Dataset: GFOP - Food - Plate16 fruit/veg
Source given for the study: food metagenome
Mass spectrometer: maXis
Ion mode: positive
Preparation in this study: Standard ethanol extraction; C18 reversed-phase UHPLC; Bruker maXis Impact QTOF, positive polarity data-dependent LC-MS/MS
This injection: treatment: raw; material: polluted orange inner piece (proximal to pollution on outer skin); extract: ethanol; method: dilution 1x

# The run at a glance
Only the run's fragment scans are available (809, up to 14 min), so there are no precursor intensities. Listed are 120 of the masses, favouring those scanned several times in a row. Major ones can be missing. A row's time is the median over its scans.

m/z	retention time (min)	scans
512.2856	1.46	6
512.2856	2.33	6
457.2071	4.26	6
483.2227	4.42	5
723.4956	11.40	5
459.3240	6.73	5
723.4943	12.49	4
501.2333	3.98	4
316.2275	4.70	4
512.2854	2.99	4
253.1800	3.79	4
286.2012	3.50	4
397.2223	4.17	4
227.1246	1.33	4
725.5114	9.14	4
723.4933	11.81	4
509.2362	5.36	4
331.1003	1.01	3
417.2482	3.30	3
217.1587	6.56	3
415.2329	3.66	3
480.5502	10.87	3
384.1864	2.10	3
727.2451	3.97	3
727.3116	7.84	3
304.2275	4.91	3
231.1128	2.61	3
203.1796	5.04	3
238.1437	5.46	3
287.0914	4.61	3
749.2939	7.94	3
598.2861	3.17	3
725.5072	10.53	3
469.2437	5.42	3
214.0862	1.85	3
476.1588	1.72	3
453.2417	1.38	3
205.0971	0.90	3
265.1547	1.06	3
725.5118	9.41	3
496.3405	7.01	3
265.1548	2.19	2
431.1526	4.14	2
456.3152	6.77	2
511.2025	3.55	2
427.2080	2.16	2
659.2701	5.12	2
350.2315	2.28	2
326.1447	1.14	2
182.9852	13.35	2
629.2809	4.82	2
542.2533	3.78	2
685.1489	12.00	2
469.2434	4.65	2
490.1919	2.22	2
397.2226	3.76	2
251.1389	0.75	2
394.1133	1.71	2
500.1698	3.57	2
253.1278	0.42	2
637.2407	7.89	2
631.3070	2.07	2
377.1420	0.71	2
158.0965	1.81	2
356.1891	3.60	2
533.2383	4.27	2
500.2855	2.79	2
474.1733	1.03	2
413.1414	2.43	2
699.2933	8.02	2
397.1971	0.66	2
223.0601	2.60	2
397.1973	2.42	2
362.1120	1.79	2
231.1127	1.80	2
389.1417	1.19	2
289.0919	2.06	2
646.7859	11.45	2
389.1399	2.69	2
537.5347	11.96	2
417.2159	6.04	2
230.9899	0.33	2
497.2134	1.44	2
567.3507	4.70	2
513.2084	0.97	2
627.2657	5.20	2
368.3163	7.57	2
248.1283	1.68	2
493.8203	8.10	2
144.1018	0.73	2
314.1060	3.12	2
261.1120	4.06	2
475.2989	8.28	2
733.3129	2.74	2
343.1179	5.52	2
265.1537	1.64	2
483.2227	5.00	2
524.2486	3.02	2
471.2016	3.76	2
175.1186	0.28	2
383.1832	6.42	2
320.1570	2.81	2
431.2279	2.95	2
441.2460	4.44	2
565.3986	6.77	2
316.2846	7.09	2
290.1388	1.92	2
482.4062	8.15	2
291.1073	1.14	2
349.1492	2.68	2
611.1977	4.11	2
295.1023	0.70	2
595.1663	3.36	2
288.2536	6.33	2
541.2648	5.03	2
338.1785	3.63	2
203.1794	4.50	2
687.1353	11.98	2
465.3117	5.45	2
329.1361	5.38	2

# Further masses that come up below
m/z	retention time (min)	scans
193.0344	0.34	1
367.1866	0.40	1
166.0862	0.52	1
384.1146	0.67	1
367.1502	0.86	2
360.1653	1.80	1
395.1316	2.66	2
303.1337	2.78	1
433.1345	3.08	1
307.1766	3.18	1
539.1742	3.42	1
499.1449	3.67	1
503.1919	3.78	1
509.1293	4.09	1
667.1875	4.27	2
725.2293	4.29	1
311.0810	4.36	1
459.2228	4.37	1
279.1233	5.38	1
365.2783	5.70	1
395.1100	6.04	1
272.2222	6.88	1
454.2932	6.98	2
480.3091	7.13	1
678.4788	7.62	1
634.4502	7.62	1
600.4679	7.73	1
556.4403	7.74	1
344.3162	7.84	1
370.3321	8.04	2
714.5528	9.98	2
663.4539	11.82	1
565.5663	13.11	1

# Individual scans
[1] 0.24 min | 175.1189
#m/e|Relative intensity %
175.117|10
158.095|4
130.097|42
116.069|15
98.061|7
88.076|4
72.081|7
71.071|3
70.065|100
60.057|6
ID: [M+H]+ of C6H14N4O2, probably Arginine, NC(N)=NCCCC(N)C(=O)O. (p = 0.85). Class: Carboxylic acids and derivatives.
Peaks:
- m/z 175.117 C6H15N4O2+ (precursor)
- m/z 130.097 C5H12N3O+
- m/z 88.076 C4H10NO+
- m/z 72.081 C4H10N+
- m/z 70.065 C4H8N+
Structure candidates for C6H14N4O2 [M+H]+, most likely first:
- 0.85 Arginine, NC(N)=NCCCC(N)C(=O)O
- 0.15 something else

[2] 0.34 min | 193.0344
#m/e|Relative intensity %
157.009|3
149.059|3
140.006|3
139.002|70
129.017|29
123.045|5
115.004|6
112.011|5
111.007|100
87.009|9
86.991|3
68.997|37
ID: [M+H]+, C6H8O7, C(=O)(O)CC(O)(CC(=O)O)C(=O)O, Citric acid [level 2] No standard was run, so an isomer is possible. Belongs to Organic acids and derivatives / Carboxylic acids and derivatives.
Peaks:
- m/z 129.017 C5H5O4+
- m/z 111.007 C5H3O3+
- m/z 87.009 C3H3O3+
- m/z 68.997 C3HO2+

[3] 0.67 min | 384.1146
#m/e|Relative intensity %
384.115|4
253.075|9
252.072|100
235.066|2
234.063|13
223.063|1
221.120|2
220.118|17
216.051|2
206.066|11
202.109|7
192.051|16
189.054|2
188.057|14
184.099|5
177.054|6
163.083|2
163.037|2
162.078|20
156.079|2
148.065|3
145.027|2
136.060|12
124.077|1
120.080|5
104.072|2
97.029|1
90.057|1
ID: [M+H]+ of C14H17N5O8. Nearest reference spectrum S-N6-succinyladenosine, O=C(O)C(CC(=O)O)Nc1ncnc2c1ncn2C1OC(CO)C(O)C1O; the fit is partial, so an isomer is as likely.
Peaks:
- m/z 384.115 C14H18N5O8+ (precursor)
- m/z 252.072 C9H10N5O4+
- m/z 234.063 C9H8N5O3+
- m/z 188.057 C8H6N5O+
- m/z 162.078 C7H8N5+
- m/z 136.060 C4H10NO4+
- m/z 97.029 C5H5O2+

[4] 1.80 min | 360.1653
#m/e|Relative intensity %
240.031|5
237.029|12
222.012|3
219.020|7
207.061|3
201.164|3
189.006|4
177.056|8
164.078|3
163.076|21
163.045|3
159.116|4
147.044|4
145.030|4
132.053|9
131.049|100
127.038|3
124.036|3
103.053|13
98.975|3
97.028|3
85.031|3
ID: [M+NH4]+ of C16H22O8; probably coniferin, COc1cc(C=CCO)ccc1OC1OC(CO)C(O)C(O)C1O or a near isomer. (p = 0.75).
Peaks:
- m/z 163.076 C10H11O2+
- m/z 147.044 C9H7O2+
- m/z 131.049 C9H7O+
- m/z 103.053 C8H7+
Structure candidates for C16H22O8 [M+NH4]+, most likely first:
- 0.38 coniferin, COc1cc(C=CCO)ccc1OC1OC(CO)C(O)C(O)C1O
- 0.08 COc1cc(C=CCOC2OC(CO)C(O)C(O)C2O)ccc1O
- 0.54 something else

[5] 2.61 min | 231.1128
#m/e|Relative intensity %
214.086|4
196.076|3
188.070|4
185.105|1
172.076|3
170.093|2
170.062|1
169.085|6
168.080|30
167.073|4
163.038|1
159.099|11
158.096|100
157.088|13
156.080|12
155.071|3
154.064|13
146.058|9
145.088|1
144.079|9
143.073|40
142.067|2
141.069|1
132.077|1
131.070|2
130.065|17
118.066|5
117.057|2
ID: Neutral formula C13H14N2O2 ([M+H]+); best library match Tetrahydroharman-3-carboxylic acid, SMILES O=C(O)C1Cc2c([nH]c3ccccc23)C(C)N1. No standard was run, so an isomer is possible.
Peaks:
- m/z 214.086 C13H12NO2+
- m/z 196.076 C13H10NO+
- m/z 188.070 C11H10NO2+
- m/z 168.080 C12H10N+
- m/z 158.096 C11H12N+
- m/z 157.088 C11H11N+•
- m/z 156.080 C11H10N+
- m/z 154.064 C11H8N+
- m/z 143.073 C10H9N+•
- m/z 130.065 C9H8N+ indolylmethyl (quinolinium)

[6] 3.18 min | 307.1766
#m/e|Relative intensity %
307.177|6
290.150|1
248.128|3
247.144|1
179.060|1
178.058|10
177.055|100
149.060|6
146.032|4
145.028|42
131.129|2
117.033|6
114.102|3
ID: Putatively Feruloyl agmatine (C15H22N4O3, [M+H]+): COc1cc(C=CC(=O)NCCCCN=C(N)N)ccc1O Stereochemistry is not determined.
Peaks:
- m/z 307.177 C15H23N4O3+ (precursor)
- m/z 290.150 C15H20N3O3+
- m/z 248.128 C14H18NO3+ (piece *CCCCNC(=O)C=Cc1ccc(O)c(OC)c1)
- m/z 247.144 C14H19N2O2+
- m/z 177.055 C10H9O3+ feruloyl acylium
- m/z 149.060 C9H9O2+ (piece *C=Cc1ccc(O)c(OC)c1)
- m/z 145.028 C9H5O2+
- m/z 131.129 C5H15N4+ (piece *NCCCCN=C(N)N)
- m/z 117.033 C8H5O+
- m/z 114.102 C5H12N3+ (piece *CCCCN=C(N)N)

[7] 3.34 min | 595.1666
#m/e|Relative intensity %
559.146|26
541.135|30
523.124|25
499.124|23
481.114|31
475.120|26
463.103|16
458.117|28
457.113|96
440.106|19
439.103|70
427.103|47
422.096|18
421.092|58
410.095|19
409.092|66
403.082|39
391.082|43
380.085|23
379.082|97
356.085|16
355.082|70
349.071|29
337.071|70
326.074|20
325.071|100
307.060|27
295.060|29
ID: [M+H]+ of Vicenin 2 (C27H30O15); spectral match. O=c1cc(-c2ccc(O)cc2)oc2c(C3OC(CO)C(O)C(O)C3O)c(O)c(C3OC(CO)C(O)C(O)C3O)c(O)c12 Could also be 5,7-dihydroxy-3-(4-hydroxyphenyl)-6,8-bis[3,4,5-trihydroxy-6-(hydroxymethyl)oxan-2-yl]chromen-4-one (O=c1c(-c2ccc(O)cc2)coc2c(C3OC(CO)C(O)C(O)C3O)c(O)c(C3OC(CO)C(O)C(O)C3O)c(O)c12).
Peaks:
- m/z 559.146 C27H27O13+
- m/z 541.135 C27H25O12+
- m/z 523.124 C27H23O11+
- m/z 499.124 C25H23O11+
- m/z 481.114 C25H21O10+
- m/z 463.103 C25H19O9+
- m/z 457.113 C23H21O10+
- m/z 427.103 C22H19O9+
- m/z 355.082 C19H15O7+
- m/z 337.071 C19H13O6+
- m/z 325.071 C18H13O6+
- m/z 307.060 C18H11O5+
- m/z 295.060 C17H11O5+

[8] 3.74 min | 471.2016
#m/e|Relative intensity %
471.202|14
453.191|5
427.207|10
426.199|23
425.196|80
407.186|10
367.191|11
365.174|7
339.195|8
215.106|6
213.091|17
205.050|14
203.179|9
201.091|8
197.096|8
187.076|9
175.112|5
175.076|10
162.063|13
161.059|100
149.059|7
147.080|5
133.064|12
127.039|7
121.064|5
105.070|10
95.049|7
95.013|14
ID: Level 3: C26H30O8 | [M+H]+ | Limonin or isomer | CC1(C)OC2CC(=O)OCC23C1CC(=O)C1(C)C3CCC2(C)C(c3ccoc3)OC(=O)C3OC321.
Peaks:
- m/z 471.202 C26H31O8+ (precursor)
- m/z 453.191 C26H29O7+
- m/z 425.196 C25H29O6+
- m/z 407.186 C25H27O5+
- m/z 367.191 C23H27O4+
- m/z 365.174 C23H25O4+
- m/z 339.195 C22H27O3+
- m/z 215.106 C14H15O2+
- m/z 213.091 C14H13O2+
- m/z 205.050 C11H9O4+
- m/z 201.091 C13H13O2+
- m/z 197.096 C14H13O+
- m/z 187.076 C12H11O2+
- m/z 175.076 C11H11O2+
- m/z 161.059 C10H9O2+
- m/z 149.059 C9H9O2+
- m/z 147.080 C10H11O+
- m/z 133.064 C9H9O+
- m/z 121.064 C8H9O+
- m/z 105.070 C8H9+
- m/z 95.049 C6H7O+
- m/z 95.013 C5H3O2+

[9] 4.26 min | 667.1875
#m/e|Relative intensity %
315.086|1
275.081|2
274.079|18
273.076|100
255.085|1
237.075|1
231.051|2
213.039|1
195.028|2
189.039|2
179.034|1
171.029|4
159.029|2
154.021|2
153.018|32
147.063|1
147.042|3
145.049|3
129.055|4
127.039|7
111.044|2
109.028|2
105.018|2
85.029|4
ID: [M+H]+ of C30H34O17; probably 6''-O-Malonylnaringin, CC1OC(OC2C(Oc3cc(O)c4c(c3)OC(c3ccc(O)cc3)CC4=O)OC(COC(=O)CC(=O)O)C(O)C2O)C(O)C(O)C1O or a near isomer. (p = 0.72). Class: Flavonoids.
Peaks:
- m/z 273.076 C15H13O5+
- m/z 171.029 C7H7O5+
- m/z 153.018 C7H5O4+
- m/z 127.039 C6H7O3+

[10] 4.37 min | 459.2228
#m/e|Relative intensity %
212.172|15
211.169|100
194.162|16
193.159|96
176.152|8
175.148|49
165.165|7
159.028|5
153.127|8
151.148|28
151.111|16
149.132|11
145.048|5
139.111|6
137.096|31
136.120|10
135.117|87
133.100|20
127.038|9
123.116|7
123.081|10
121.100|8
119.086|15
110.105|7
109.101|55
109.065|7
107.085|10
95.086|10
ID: Tentatively CC1=CC(=O)CC(C)(C)C1CCC(C)OC1OC(COC(=O)CC(=O)O)C(O)C(O)C1O or a related isomer (C22H34O10, [M+H]+). (p = 0.68).
Peaks:
- m/z 211.169 C13H23O2+
- m/z 193.159 C13H21O+
- m/z 175.148 C13H19+
- m/z 159.028 C6H7O5+
- m/z 153.127 C10H17O+
- m/z 151.148 C11H19+
- m/z 151.111 C10H15O+
- m/z 149.132 C11H17+
- m/z 137.096 C9H13O+
- m/z 135.117 C10H15+
- m/z 133.100 C10H13+
- m/z 127.038 C6H7O3+
- m/z 123.116 C9H15+
- m/z 123.081 C8H11O+
- m/z 121.100 C9H13+
- m/z 119.086 C9H11+
- m/z 109.101 C8H13+
- m/z 109.065 C7H9O+
- m/z 107.085 C8H11+
- m/z 95.086 C7H11+

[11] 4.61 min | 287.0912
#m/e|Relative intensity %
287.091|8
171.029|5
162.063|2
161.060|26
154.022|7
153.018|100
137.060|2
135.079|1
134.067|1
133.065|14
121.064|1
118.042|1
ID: [M+H]+, C16H14O5, COc1ccc(C2CC(=O)c3c(O)cc(O)cc3O2)cc1, isosakuranetin [level 2] Stereochemistry is not determined.
Peaks:
- m/z 287.091 C16H15O5+ (precursor)
- m/z 161.060 C10H9O2+
- m/z 153.018 C7H5O4+
- m/z 137.060 C8H9O2+
- m/z 133.065 C9H9O+
- m/z 121.064 C8H9O+

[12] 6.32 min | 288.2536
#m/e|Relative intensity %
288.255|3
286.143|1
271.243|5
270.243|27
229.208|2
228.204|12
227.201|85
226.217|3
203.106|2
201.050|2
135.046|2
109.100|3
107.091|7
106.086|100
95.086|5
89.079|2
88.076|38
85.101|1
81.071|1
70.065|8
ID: Neutral formula C16H33NO3 ([M+H]+); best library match Lauryl diethanolamide, SMILES CCCCCCCCCCCC(=O)N(CCO)CCO. Branching and double-bond position are not determined by this spectrum. Class: Lipids and lipid-like molecules > Fatty Acyls.
Peaks:
- m/z 288.255 C16H34NO3+ (precursor)
- m/z 270.243 C16H32NO2+
- m/z 227.201 C14H27O2+
- m/z 226.217 C14H28NO+
- m/z 106.086 C4H12NO2+
- m/z 95.086 C7H11+
- m/z 88.076 C4H10NO+
- m/z 85.101 C6H13+
- m/z 70.065 C4H8N+

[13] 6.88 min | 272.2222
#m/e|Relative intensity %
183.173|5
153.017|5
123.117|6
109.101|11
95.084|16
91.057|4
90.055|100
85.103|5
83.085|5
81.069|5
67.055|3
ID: Level 2: C15H29NO3 | [M+H]+ | CCCCCCCCCCCC(=O)NC(C)C(=O)O Could also be N-Dodecanoyl-N-methylglycine.
Peaks:
- m/z 183.173 C12H23O+
- m/z 123.117 C9H15+
- m/z 109.101 C8H13+
- m/z 90.055 C3H8NO2+
- m/z 83.085 C6H11+

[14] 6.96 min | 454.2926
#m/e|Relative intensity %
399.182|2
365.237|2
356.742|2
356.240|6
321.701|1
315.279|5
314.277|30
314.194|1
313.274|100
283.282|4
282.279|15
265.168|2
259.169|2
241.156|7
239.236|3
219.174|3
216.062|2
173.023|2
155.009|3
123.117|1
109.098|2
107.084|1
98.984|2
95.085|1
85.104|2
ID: Lipid: LPE 16:0 (C21H44NO7P, [M+H]+).
Peaks:
- m/z 313.274 C19H37O3+
- m/z 282.279 C18H36NO+
- m/z 241.156 C10H26O4P+

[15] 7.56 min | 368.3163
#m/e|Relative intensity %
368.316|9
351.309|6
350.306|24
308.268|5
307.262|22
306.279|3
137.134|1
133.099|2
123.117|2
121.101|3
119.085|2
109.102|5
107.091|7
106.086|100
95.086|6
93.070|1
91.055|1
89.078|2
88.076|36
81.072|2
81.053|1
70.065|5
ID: Tentatively the lipid FA 18:2 amide of diethanolamine (C22H41NO3, [M+H]+). (p = 0.69).
Peaks:
- m/z 368.316 C22H42NO3+ (precursor)
- m/z 350.306 C22H40NO2+
- m/z 307.262 C20H35O2+
- m/z 109.102 C8H13+
- m/z 106.086 C4H12NO2+
- m/z 88.076 C4H10NO+
- m/z 70.065 C4H8N+

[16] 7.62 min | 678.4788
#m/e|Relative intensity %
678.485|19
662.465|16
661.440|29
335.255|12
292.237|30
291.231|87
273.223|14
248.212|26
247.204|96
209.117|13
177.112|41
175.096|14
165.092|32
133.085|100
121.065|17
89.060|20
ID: Tentatively CCCCCCCCCc1ccc(OCCOCCOCCOCCOCCOCCOCCOCCOCCOCCO)cc1 or a related isomer (C35H64O11, [M+NH4]+). (p = 0.50).
Peaks:
- m/z 678.485 C35H68NO11+ (precursor)
- m/z 291.231 C19H31O2+
- m/z 248.212 C17H28O+•
- m/z 247.204 C17H27O+
- m/z 209.117 C12H17O3+
- m/z 177.112 C8H17O4+
- m/z 175.096 C8H15O4+
- m/z 165.092 C10H13O2+
- m/z 133.085 C6H13O3+
- m/z 121.065 C8H9O+
- m/z 89.060 C4H9O2+
Structure candidates for C35H64O11 [M+NH4]+, most likely first:
- 0.27 CCCCCCCCCc1ccc(OCCOCCOCCOCCOCCOCCOCCOCCOCCOCCO)cc1
- 0.16 CCCCCCC(C)(C)c1ccc(OCCOCCOCCOCCOCCOCCOCCOCCOCCOCCO)cc1
- 0.04 CC(C)CC(C)CC(C)c1ccc(OCCOCCOCCOCCOCCOCCOCCOCCOCCOCCO)cc1
- 0.53 something else

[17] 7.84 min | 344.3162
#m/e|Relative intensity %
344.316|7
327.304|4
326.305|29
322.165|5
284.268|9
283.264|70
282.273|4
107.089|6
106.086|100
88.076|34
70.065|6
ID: [M+H]+ of C20H41NO3; probably N,N-bis(2-hydroxyethyl)hexadecanamide, CCCCCCCCCCCCCCCC(=O)N(CCO)CCO or a near isomer. (p = 0.78). Class: Fatty Acyls.
Peaks:
- m/z 344.316 C20H42NO3+ (precursor)
- m/z 326.305 C20H40NO2+
- m/z 106.086 C4H12NO2+
- m/z 88.076 C4H10NO+
- m/z 70.065 C4H8N+

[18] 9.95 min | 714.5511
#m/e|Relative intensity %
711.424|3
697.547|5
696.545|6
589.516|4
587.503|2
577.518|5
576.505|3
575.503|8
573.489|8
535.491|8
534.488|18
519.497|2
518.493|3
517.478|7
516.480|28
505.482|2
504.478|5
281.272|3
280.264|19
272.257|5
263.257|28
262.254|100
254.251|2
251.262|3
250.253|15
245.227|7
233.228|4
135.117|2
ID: Tentatively the lipid HexCer 34:2;O3 (C40H75NO9, [M+H]+). (p = 0.52).
Peaks:
- m/z 589.516 C38H69O4+
- m/z 577.518 C37H69O4+
- m/z 575.503 C37H67O4+
- m/z 573.489 C37H65O4+
- m/z 534.488 C34H64NO3+
- m/z 517.478 C38H61+
- m/z 504.478 C33H62NO2+
- m/z 280.264 C18H34NO+
- m/z 272.257 C16H34NO2+
- m/z 262.254 C18H32N+
- m/z 250.253 C17H32N+
- m/z 245.227 C18H29+

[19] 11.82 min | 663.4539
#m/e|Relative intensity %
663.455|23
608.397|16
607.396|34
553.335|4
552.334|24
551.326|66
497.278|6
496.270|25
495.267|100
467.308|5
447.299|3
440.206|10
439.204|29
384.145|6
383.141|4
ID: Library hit: Tris(2,4-di-tert-butylphenyl)phosphate; C42H63O4P; [M+H]+; CC(C)(C)c1ccc(OP(=O)(Oc2ccc(C(C)(C)C)cc2C(C)(C)C)Oc2ccc(C(C)(C)C)cc2C(C)(C)C)c(C(C)(C)C)c1.
Peaks:
- m/z 663.455 C42H64O4P+ (precursor)
- m/z 551.326 C34H48O4P+
- m/z 495.267 C30H40O4P+
- m/z 439.204 C26H32O4P+
- m/z 383.141 C22H24O4P+

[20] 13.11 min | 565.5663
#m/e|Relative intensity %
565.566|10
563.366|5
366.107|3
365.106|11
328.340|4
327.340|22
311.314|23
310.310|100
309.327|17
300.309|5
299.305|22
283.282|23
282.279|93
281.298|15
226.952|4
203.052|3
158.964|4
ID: Tentatively N-[2-(hexadecanoylamino)ethyl]octadecanamide, CCCCCCCCCCCCCCCCCC(=O)NCCNC(=O)CCCCCCCCCCCCCCC or a related isomer (C36H72N2O2, [M+H]+). A better scan would help confirm this. (p = 0.58).
Peaks:
- m/z 565.566 C36H73N2O2+ (precursor)
- m/z 310.310 C20H40NO+
- m/z 309.327 C20H41N2+
- m/z 299.305 C18H39N2O+
- m/z 282.279 C18H36NO+

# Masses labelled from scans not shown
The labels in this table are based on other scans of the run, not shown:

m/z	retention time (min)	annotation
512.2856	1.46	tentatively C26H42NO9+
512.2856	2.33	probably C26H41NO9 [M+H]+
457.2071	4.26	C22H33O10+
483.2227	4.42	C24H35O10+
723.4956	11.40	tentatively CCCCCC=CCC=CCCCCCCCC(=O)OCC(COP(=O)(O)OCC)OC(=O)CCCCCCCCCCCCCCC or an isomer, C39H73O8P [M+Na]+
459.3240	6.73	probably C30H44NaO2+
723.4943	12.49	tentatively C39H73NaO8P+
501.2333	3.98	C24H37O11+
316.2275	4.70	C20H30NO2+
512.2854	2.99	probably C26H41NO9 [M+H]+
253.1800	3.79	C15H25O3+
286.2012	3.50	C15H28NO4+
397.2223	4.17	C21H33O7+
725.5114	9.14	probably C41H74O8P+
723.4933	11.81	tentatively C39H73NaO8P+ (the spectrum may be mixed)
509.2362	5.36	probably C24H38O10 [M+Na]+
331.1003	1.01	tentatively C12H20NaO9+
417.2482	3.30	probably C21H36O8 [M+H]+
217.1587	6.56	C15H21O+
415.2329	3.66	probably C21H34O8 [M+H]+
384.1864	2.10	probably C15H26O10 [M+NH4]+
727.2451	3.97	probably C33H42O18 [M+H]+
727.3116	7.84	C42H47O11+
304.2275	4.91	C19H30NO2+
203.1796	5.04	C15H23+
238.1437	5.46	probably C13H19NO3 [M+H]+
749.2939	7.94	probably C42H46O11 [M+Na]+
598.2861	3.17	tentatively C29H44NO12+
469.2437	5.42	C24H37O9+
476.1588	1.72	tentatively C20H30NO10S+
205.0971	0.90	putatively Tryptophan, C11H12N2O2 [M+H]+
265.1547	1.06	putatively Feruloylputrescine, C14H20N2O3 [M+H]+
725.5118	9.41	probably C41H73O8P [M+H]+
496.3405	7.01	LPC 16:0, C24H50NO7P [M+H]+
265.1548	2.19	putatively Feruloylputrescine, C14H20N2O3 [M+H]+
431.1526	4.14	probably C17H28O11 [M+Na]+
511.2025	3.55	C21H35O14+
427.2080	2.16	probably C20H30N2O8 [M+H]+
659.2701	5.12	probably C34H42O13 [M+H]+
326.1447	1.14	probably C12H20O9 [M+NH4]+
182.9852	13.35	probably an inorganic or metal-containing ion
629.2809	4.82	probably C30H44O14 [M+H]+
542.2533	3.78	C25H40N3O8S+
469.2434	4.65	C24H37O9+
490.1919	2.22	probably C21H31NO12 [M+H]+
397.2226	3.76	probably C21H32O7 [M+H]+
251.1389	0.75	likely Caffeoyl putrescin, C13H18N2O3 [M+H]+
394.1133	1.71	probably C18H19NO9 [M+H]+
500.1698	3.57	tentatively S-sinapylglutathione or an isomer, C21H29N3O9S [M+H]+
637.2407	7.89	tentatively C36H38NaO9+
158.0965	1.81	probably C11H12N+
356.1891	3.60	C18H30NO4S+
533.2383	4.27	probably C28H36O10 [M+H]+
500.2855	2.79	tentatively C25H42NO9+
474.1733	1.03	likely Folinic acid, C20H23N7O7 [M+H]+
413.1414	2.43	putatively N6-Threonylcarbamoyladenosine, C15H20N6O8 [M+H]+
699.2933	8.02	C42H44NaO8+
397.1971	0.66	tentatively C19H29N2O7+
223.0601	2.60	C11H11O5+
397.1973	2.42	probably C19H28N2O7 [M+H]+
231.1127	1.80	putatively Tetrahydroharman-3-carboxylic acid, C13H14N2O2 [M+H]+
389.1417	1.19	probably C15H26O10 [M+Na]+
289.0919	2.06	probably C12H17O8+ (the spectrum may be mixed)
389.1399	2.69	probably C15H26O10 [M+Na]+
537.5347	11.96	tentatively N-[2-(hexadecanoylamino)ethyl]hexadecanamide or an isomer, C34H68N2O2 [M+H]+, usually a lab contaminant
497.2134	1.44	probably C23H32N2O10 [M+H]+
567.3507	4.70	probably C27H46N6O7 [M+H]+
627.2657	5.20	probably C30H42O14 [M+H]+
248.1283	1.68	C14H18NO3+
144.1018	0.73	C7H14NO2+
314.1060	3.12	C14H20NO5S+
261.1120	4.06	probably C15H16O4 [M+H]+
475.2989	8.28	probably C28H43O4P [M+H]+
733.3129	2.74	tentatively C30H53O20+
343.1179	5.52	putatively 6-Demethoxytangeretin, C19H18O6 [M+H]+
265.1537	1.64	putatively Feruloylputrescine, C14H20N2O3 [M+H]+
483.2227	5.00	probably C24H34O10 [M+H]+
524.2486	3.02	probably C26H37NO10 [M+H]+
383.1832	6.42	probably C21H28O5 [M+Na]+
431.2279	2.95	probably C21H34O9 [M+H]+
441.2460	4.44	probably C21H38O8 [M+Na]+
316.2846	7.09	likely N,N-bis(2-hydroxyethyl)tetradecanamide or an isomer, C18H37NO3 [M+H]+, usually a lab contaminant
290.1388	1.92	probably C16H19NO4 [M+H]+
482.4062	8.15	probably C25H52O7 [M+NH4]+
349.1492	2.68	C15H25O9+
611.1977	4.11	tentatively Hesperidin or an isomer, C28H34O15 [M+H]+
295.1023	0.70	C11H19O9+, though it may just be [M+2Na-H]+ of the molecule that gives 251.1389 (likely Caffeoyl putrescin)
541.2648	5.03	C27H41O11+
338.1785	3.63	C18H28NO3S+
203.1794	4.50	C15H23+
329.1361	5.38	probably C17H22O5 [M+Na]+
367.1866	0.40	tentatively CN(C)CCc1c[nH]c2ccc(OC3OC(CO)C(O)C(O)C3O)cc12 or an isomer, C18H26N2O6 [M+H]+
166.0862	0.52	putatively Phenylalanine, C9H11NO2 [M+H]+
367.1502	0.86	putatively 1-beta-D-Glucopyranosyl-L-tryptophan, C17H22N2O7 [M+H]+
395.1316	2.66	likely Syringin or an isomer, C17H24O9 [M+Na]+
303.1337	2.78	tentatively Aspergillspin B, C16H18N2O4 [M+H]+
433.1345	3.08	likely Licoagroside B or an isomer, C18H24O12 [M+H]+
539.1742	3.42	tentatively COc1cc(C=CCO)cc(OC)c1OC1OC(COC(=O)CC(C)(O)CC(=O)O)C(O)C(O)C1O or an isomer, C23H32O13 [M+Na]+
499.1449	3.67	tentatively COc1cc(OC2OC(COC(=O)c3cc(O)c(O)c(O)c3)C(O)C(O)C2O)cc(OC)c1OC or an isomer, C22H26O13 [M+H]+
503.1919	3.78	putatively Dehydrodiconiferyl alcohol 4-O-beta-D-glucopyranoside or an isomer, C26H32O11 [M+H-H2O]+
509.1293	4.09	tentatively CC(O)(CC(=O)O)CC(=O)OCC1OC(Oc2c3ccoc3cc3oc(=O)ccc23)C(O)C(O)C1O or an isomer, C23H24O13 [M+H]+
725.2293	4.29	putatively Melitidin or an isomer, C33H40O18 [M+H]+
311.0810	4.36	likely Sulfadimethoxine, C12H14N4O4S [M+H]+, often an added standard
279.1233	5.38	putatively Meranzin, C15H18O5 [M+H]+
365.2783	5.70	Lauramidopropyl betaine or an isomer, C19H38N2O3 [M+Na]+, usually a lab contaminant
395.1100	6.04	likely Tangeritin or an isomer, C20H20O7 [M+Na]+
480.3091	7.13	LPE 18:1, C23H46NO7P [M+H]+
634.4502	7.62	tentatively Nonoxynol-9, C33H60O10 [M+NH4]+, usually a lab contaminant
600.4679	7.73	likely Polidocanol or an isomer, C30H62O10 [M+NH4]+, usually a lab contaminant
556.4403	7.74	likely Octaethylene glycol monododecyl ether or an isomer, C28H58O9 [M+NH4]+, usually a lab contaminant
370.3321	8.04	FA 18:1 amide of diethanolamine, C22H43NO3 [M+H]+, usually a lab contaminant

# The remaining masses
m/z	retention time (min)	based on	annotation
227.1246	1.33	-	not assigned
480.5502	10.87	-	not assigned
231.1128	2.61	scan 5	putatively Tetrahydroharman-3-carboxylic acid, C13H14N2O2 [M+H]+
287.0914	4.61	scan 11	putatively isosakuranetin, C16H14O5 [M+H]+
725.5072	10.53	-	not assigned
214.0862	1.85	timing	probably [M+H-NH3]+ of the molecule that gives 231.1127 (putatively Tetrahydroharman-3-carboxylic acid)
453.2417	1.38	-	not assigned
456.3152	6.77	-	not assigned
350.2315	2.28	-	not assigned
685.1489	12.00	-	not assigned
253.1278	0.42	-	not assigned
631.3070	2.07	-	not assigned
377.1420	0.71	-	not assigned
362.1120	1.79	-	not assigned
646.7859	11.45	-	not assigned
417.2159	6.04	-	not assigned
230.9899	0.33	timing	probably [M+K]+ of the molecule that gives 193.0344 (putatively Citric acid)
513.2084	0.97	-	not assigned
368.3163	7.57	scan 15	tentatively FA 18:2 amide of diethanolamine, C22H41NO3 [M+H]+, usually a lab contaminant
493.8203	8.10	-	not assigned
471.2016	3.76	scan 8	tentatively Limonin or an isomer, C26H30O8 [M+H]+
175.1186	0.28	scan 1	likely Arginine, C6H14N4O2 [M+H]+
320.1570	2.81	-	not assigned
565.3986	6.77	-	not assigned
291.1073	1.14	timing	probably [M+H-H2O]+ of the molecule that gives 326.1447 (C12H20O9)
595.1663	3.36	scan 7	putatively Vicenin 2 or an isomer, C27H30O15 [M+H]+
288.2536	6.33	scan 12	putatively Lauryl diethanolamide or an isomer, C16H33NO3 [M+H]+, usually a lab contaminant
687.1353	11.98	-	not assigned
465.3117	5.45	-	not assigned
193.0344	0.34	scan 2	putatively Citric acid, C6H8O7 [M+H]+
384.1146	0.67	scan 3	tentatively S-N6-succinyladenosine or an isomer, C14H17N5O8 [M+H]+
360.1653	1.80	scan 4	likely coniferin or an isomer, C16H22O8 [M+NH4]+
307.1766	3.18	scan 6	putatively Feruloyl agmatine, C15H22N4O3 [M+H]+
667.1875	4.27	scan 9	likely 6''-O-Malonylnaringin or an isomer, C30H34O17 [M+H]+
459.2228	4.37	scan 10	tentatively CC1=CC(=O)CC(C)(C)C1CCC(C)OC1OC(COC(=O)CC(=O)O)C(O)C(O)C1O or an isomer, C22H34O10 [M+H]+
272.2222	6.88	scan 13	putatively CCCCCCCCCCCC(=O)NC(C)C(=O)O or an isomer, C15H29NO3 [M+H]+
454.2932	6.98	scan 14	LPE 16:0, C21H44NO7P [M+H]+
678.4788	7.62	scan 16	tentatively CCCCCCCCCc1ccc(OCCOCCOCCOCCOCCOCCOCCOCCOCCOCCO)cc1 or an isomer, C35H64O11 [M+NH4]+, usually a lab contaminant
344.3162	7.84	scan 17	likely N,N-bis(2-hydroxyethyl)hexadecanamide or an isomer, C20H41NO3 [M+H]+, usually a lab contaminant
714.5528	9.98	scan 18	tentatively HexCer 34:2;O3, C40H75NO9 [M+H]+
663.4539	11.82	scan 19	putatively Tris(2,4-di-tert-butylphenyl)phosphate, C42H63O4P [M+H]+, usually a lab contaminant
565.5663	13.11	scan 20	tentatively N-[2-(hexadecanoylamino)ethyl]octadecanamide or an isomer, C36H72N2O2 [M+H]+, usually a lab contaminant

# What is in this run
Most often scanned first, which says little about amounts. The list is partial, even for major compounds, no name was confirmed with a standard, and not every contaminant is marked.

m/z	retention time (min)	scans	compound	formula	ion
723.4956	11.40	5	tentatively CCCCCC=CCC=CCCCCCCCC(=O)OCC(COP(=O)(O)OCC)OC(=O)CCCCCCCCCCCCCCC or an isomer	C39H73O8P	[M+Na]+
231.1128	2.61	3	putatively Tetrahydroharman-3-carboxylic acid	C13H14N2O2	[M+H]+
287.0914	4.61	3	putatively isosakuranetin	C16H14O5	[M+H]+
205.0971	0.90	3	putatively Tryptophan	C11H12N2O2	[M+H]+
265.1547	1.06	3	putatively Feruloylputrescine	C14H20N2O3	[M+H]+
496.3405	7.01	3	LPC 16:0	C24H50NO7P	[M+H]+
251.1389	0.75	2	likely Caffeoyl putrescin	C13H18N2O3	[M+H]+
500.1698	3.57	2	tentatively S-sinapylglutathione or an isomer	C21H29N3O9S	[M+H]+
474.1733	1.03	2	likely Folinic acid	C20H23N7O7	[M+H]+
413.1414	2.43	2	putatively N6-Threonylcarbamoyladenosine	C15H20N6O8	[M+H]+
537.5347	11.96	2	tentatively N-[2-(hexadecanoylamino)ethyl]hexadecanamide or an isomer, usually a lab contaminant	C34H68N2O2	[M+H]+
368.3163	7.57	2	tentatively FA 18:2 amide of diethanolamine, usually a lab contaminant	C22H41NO3	[M+H]+
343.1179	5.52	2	putatively 6-Demethoxytangeretin	C19H18O6	[M+H]+
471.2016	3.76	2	tentatively Limonin or an isomer	C26H30O8	[M+H]+
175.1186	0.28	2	likely Arginine	C6H14N4O2	[M+H]+
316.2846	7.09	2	likely N,N-bis(2-hydroxyethyl)tetradecanamide or an isomer, usually a lab contaminant	C18H37NO3	[M+H]+
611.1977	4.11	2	tentatively Hesperidin or an isomer	C28H34O15	[M+H]+
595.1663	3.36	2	putatively Vicenin 2 or an isomer	C27H30O15	[M+H]+
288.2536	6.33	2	putatively Lauryl diethanolamide or an isomer, usually a lab contaminant	C16H33NO3	[M+H]+
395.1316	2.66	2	likely Syringin or an isomer	C17H24O9	[M+Na]+
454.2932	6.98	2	LPE 16:0	C21H44NO7P	[M+H]+
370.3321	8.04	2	FA 18:1 amide of diethanolamine, usually a lab contaminant	C22H43NO3	[M+H]+
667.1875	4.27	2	likely 6''-O-Malonylnaringin or an isomer	C30H34O17	[M+H]+
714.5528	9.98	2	tentatively HexCer 34:2;O3	C40H75NO9	[M+H]+
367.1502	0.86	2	putatively 1-beta-D-Glucopyranosyl-L-tryptophan	C17H22N2O7	[M+H]+
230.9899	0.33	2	putatively Citric acid	C6H8O7	probably [M+K]+
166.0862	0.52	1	putatively Phenylalanine	C9H11NO2	[M+H]+
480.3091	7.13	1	LPE 18:1	C23H46NO7P	[M+H]+
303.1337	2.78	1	tentatively Aspergillspin B	C16H18N2O4	[M+H]+
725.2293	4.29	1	putatively Melitidin or an isomer	C33H40O18	[M+H]+
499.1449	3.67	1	tentatively COc1cc(OC2OC(COC(=O)c3cc(O)c(O)c(O)c3)C(O)C(O)C2O)cc(OC)c1OC or an isomer	C22H26O13	[M+H]+
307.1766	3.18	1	putatively Feruloyl agmatine	C15H22N4O3	[M+H]+
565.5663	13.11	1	tentatively N-[2-(hexadecanoylamino)ethyl]octadecanamide or an isomer, usually a lab contaminant	C36H72N2O2	[M+H]+
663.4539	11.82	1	putatively Tris(2,4-di-tert-butylphenyl)phosphate, usually a lab contaminant	C42H63O4P	[M+H]+
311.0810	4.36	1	likely Sulfadimethoxine, often an added standard	C12H14N4O4S	[M+H]+
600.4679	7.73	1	likely Polidocanol or an isomer, usually a lab contaminant	C30H62O10	[M+NH4]+
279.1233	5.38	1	putatively Meranzin	C15H18O5	[M+H]+
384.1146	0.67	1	tentatively S-N6-succinyladenosine or an isomer	C14H17N5O8	[M+H]+
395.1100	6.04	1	likely Tangeritin or an isomer	C20H20O7	[M+Na]+
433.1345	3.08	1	likely Licoagroside B or an isomer	C18H24O12	[M+H]+
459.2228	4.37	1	tentatively CC1=CC(=O)CC(C)(C)C1CCC(C)OC1OC(COC(=O)CC(=O)O)C(O)C(O)C1O or an isomer	C22H34O10	[M+H]+
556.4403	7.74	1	likely Octaethylene glycol monododecyl ether or an isomer, usually a lab contaminant	C28H58O9	[M+NH4]+
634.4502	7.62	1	tentatively Nonoxynol-9, usually a lab contaminant	C33H60O10	[M+NH4]+
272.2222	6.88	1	putatively CCCCCCCCCCCC(=O)NC(C)C(=O)O or an isomer	C15H29NO3	[M+H]+
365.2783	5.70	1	Lauramidopropyl betaine or an isomer, usually a lab contaminant	C19H38N2O3	[M+Na]+
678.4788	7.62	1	tentatively CCCCCCCCCc1ccc(OCCOCCOCCOCCOCCOCCOCCOCCOCCOCCO)cc1 or an isomer, usually a lab contaminant	C35H64O11	[M+NH4]+
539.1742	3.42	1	tentatively COc1cc(C=CCO)cc(OC)c1OC1OC(COC(=O)CC(C)(O)CC(=O)O)C(O)C(O)C1O or an isomer	C23H32O13	[M+Na]+
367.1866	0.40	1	tentatively CN(C)CCc1c[nH]c2ccc(OC3OC(CO)C(O)C(O)C3O)cc12 or an isomer	C18H26N2O6	[M+H]+
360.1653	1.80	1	likely coniferin or an isomer	C16H22O8	[M+NH4]+
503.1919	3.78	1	putatively Dehydrodiconiferyl alcohol 4-O-beta-D-glucopyranoside or an isomer	C26H32O11	[M+H-H2O]+
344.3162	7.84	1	likely N,N-bis(2-hydroxyethyl)hexadecanamide or an isomer, usually a lab contaminant	C20H41NO3	[M+H]+
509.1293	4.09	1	tentatively CC(O)(CC(=O)O)CC(=O)OCC1OC(Oc2c3ccoc3cc3oc(=O)ccc23)C(O)C(O)C1O or an isomer	C23H24O13	[M+H]+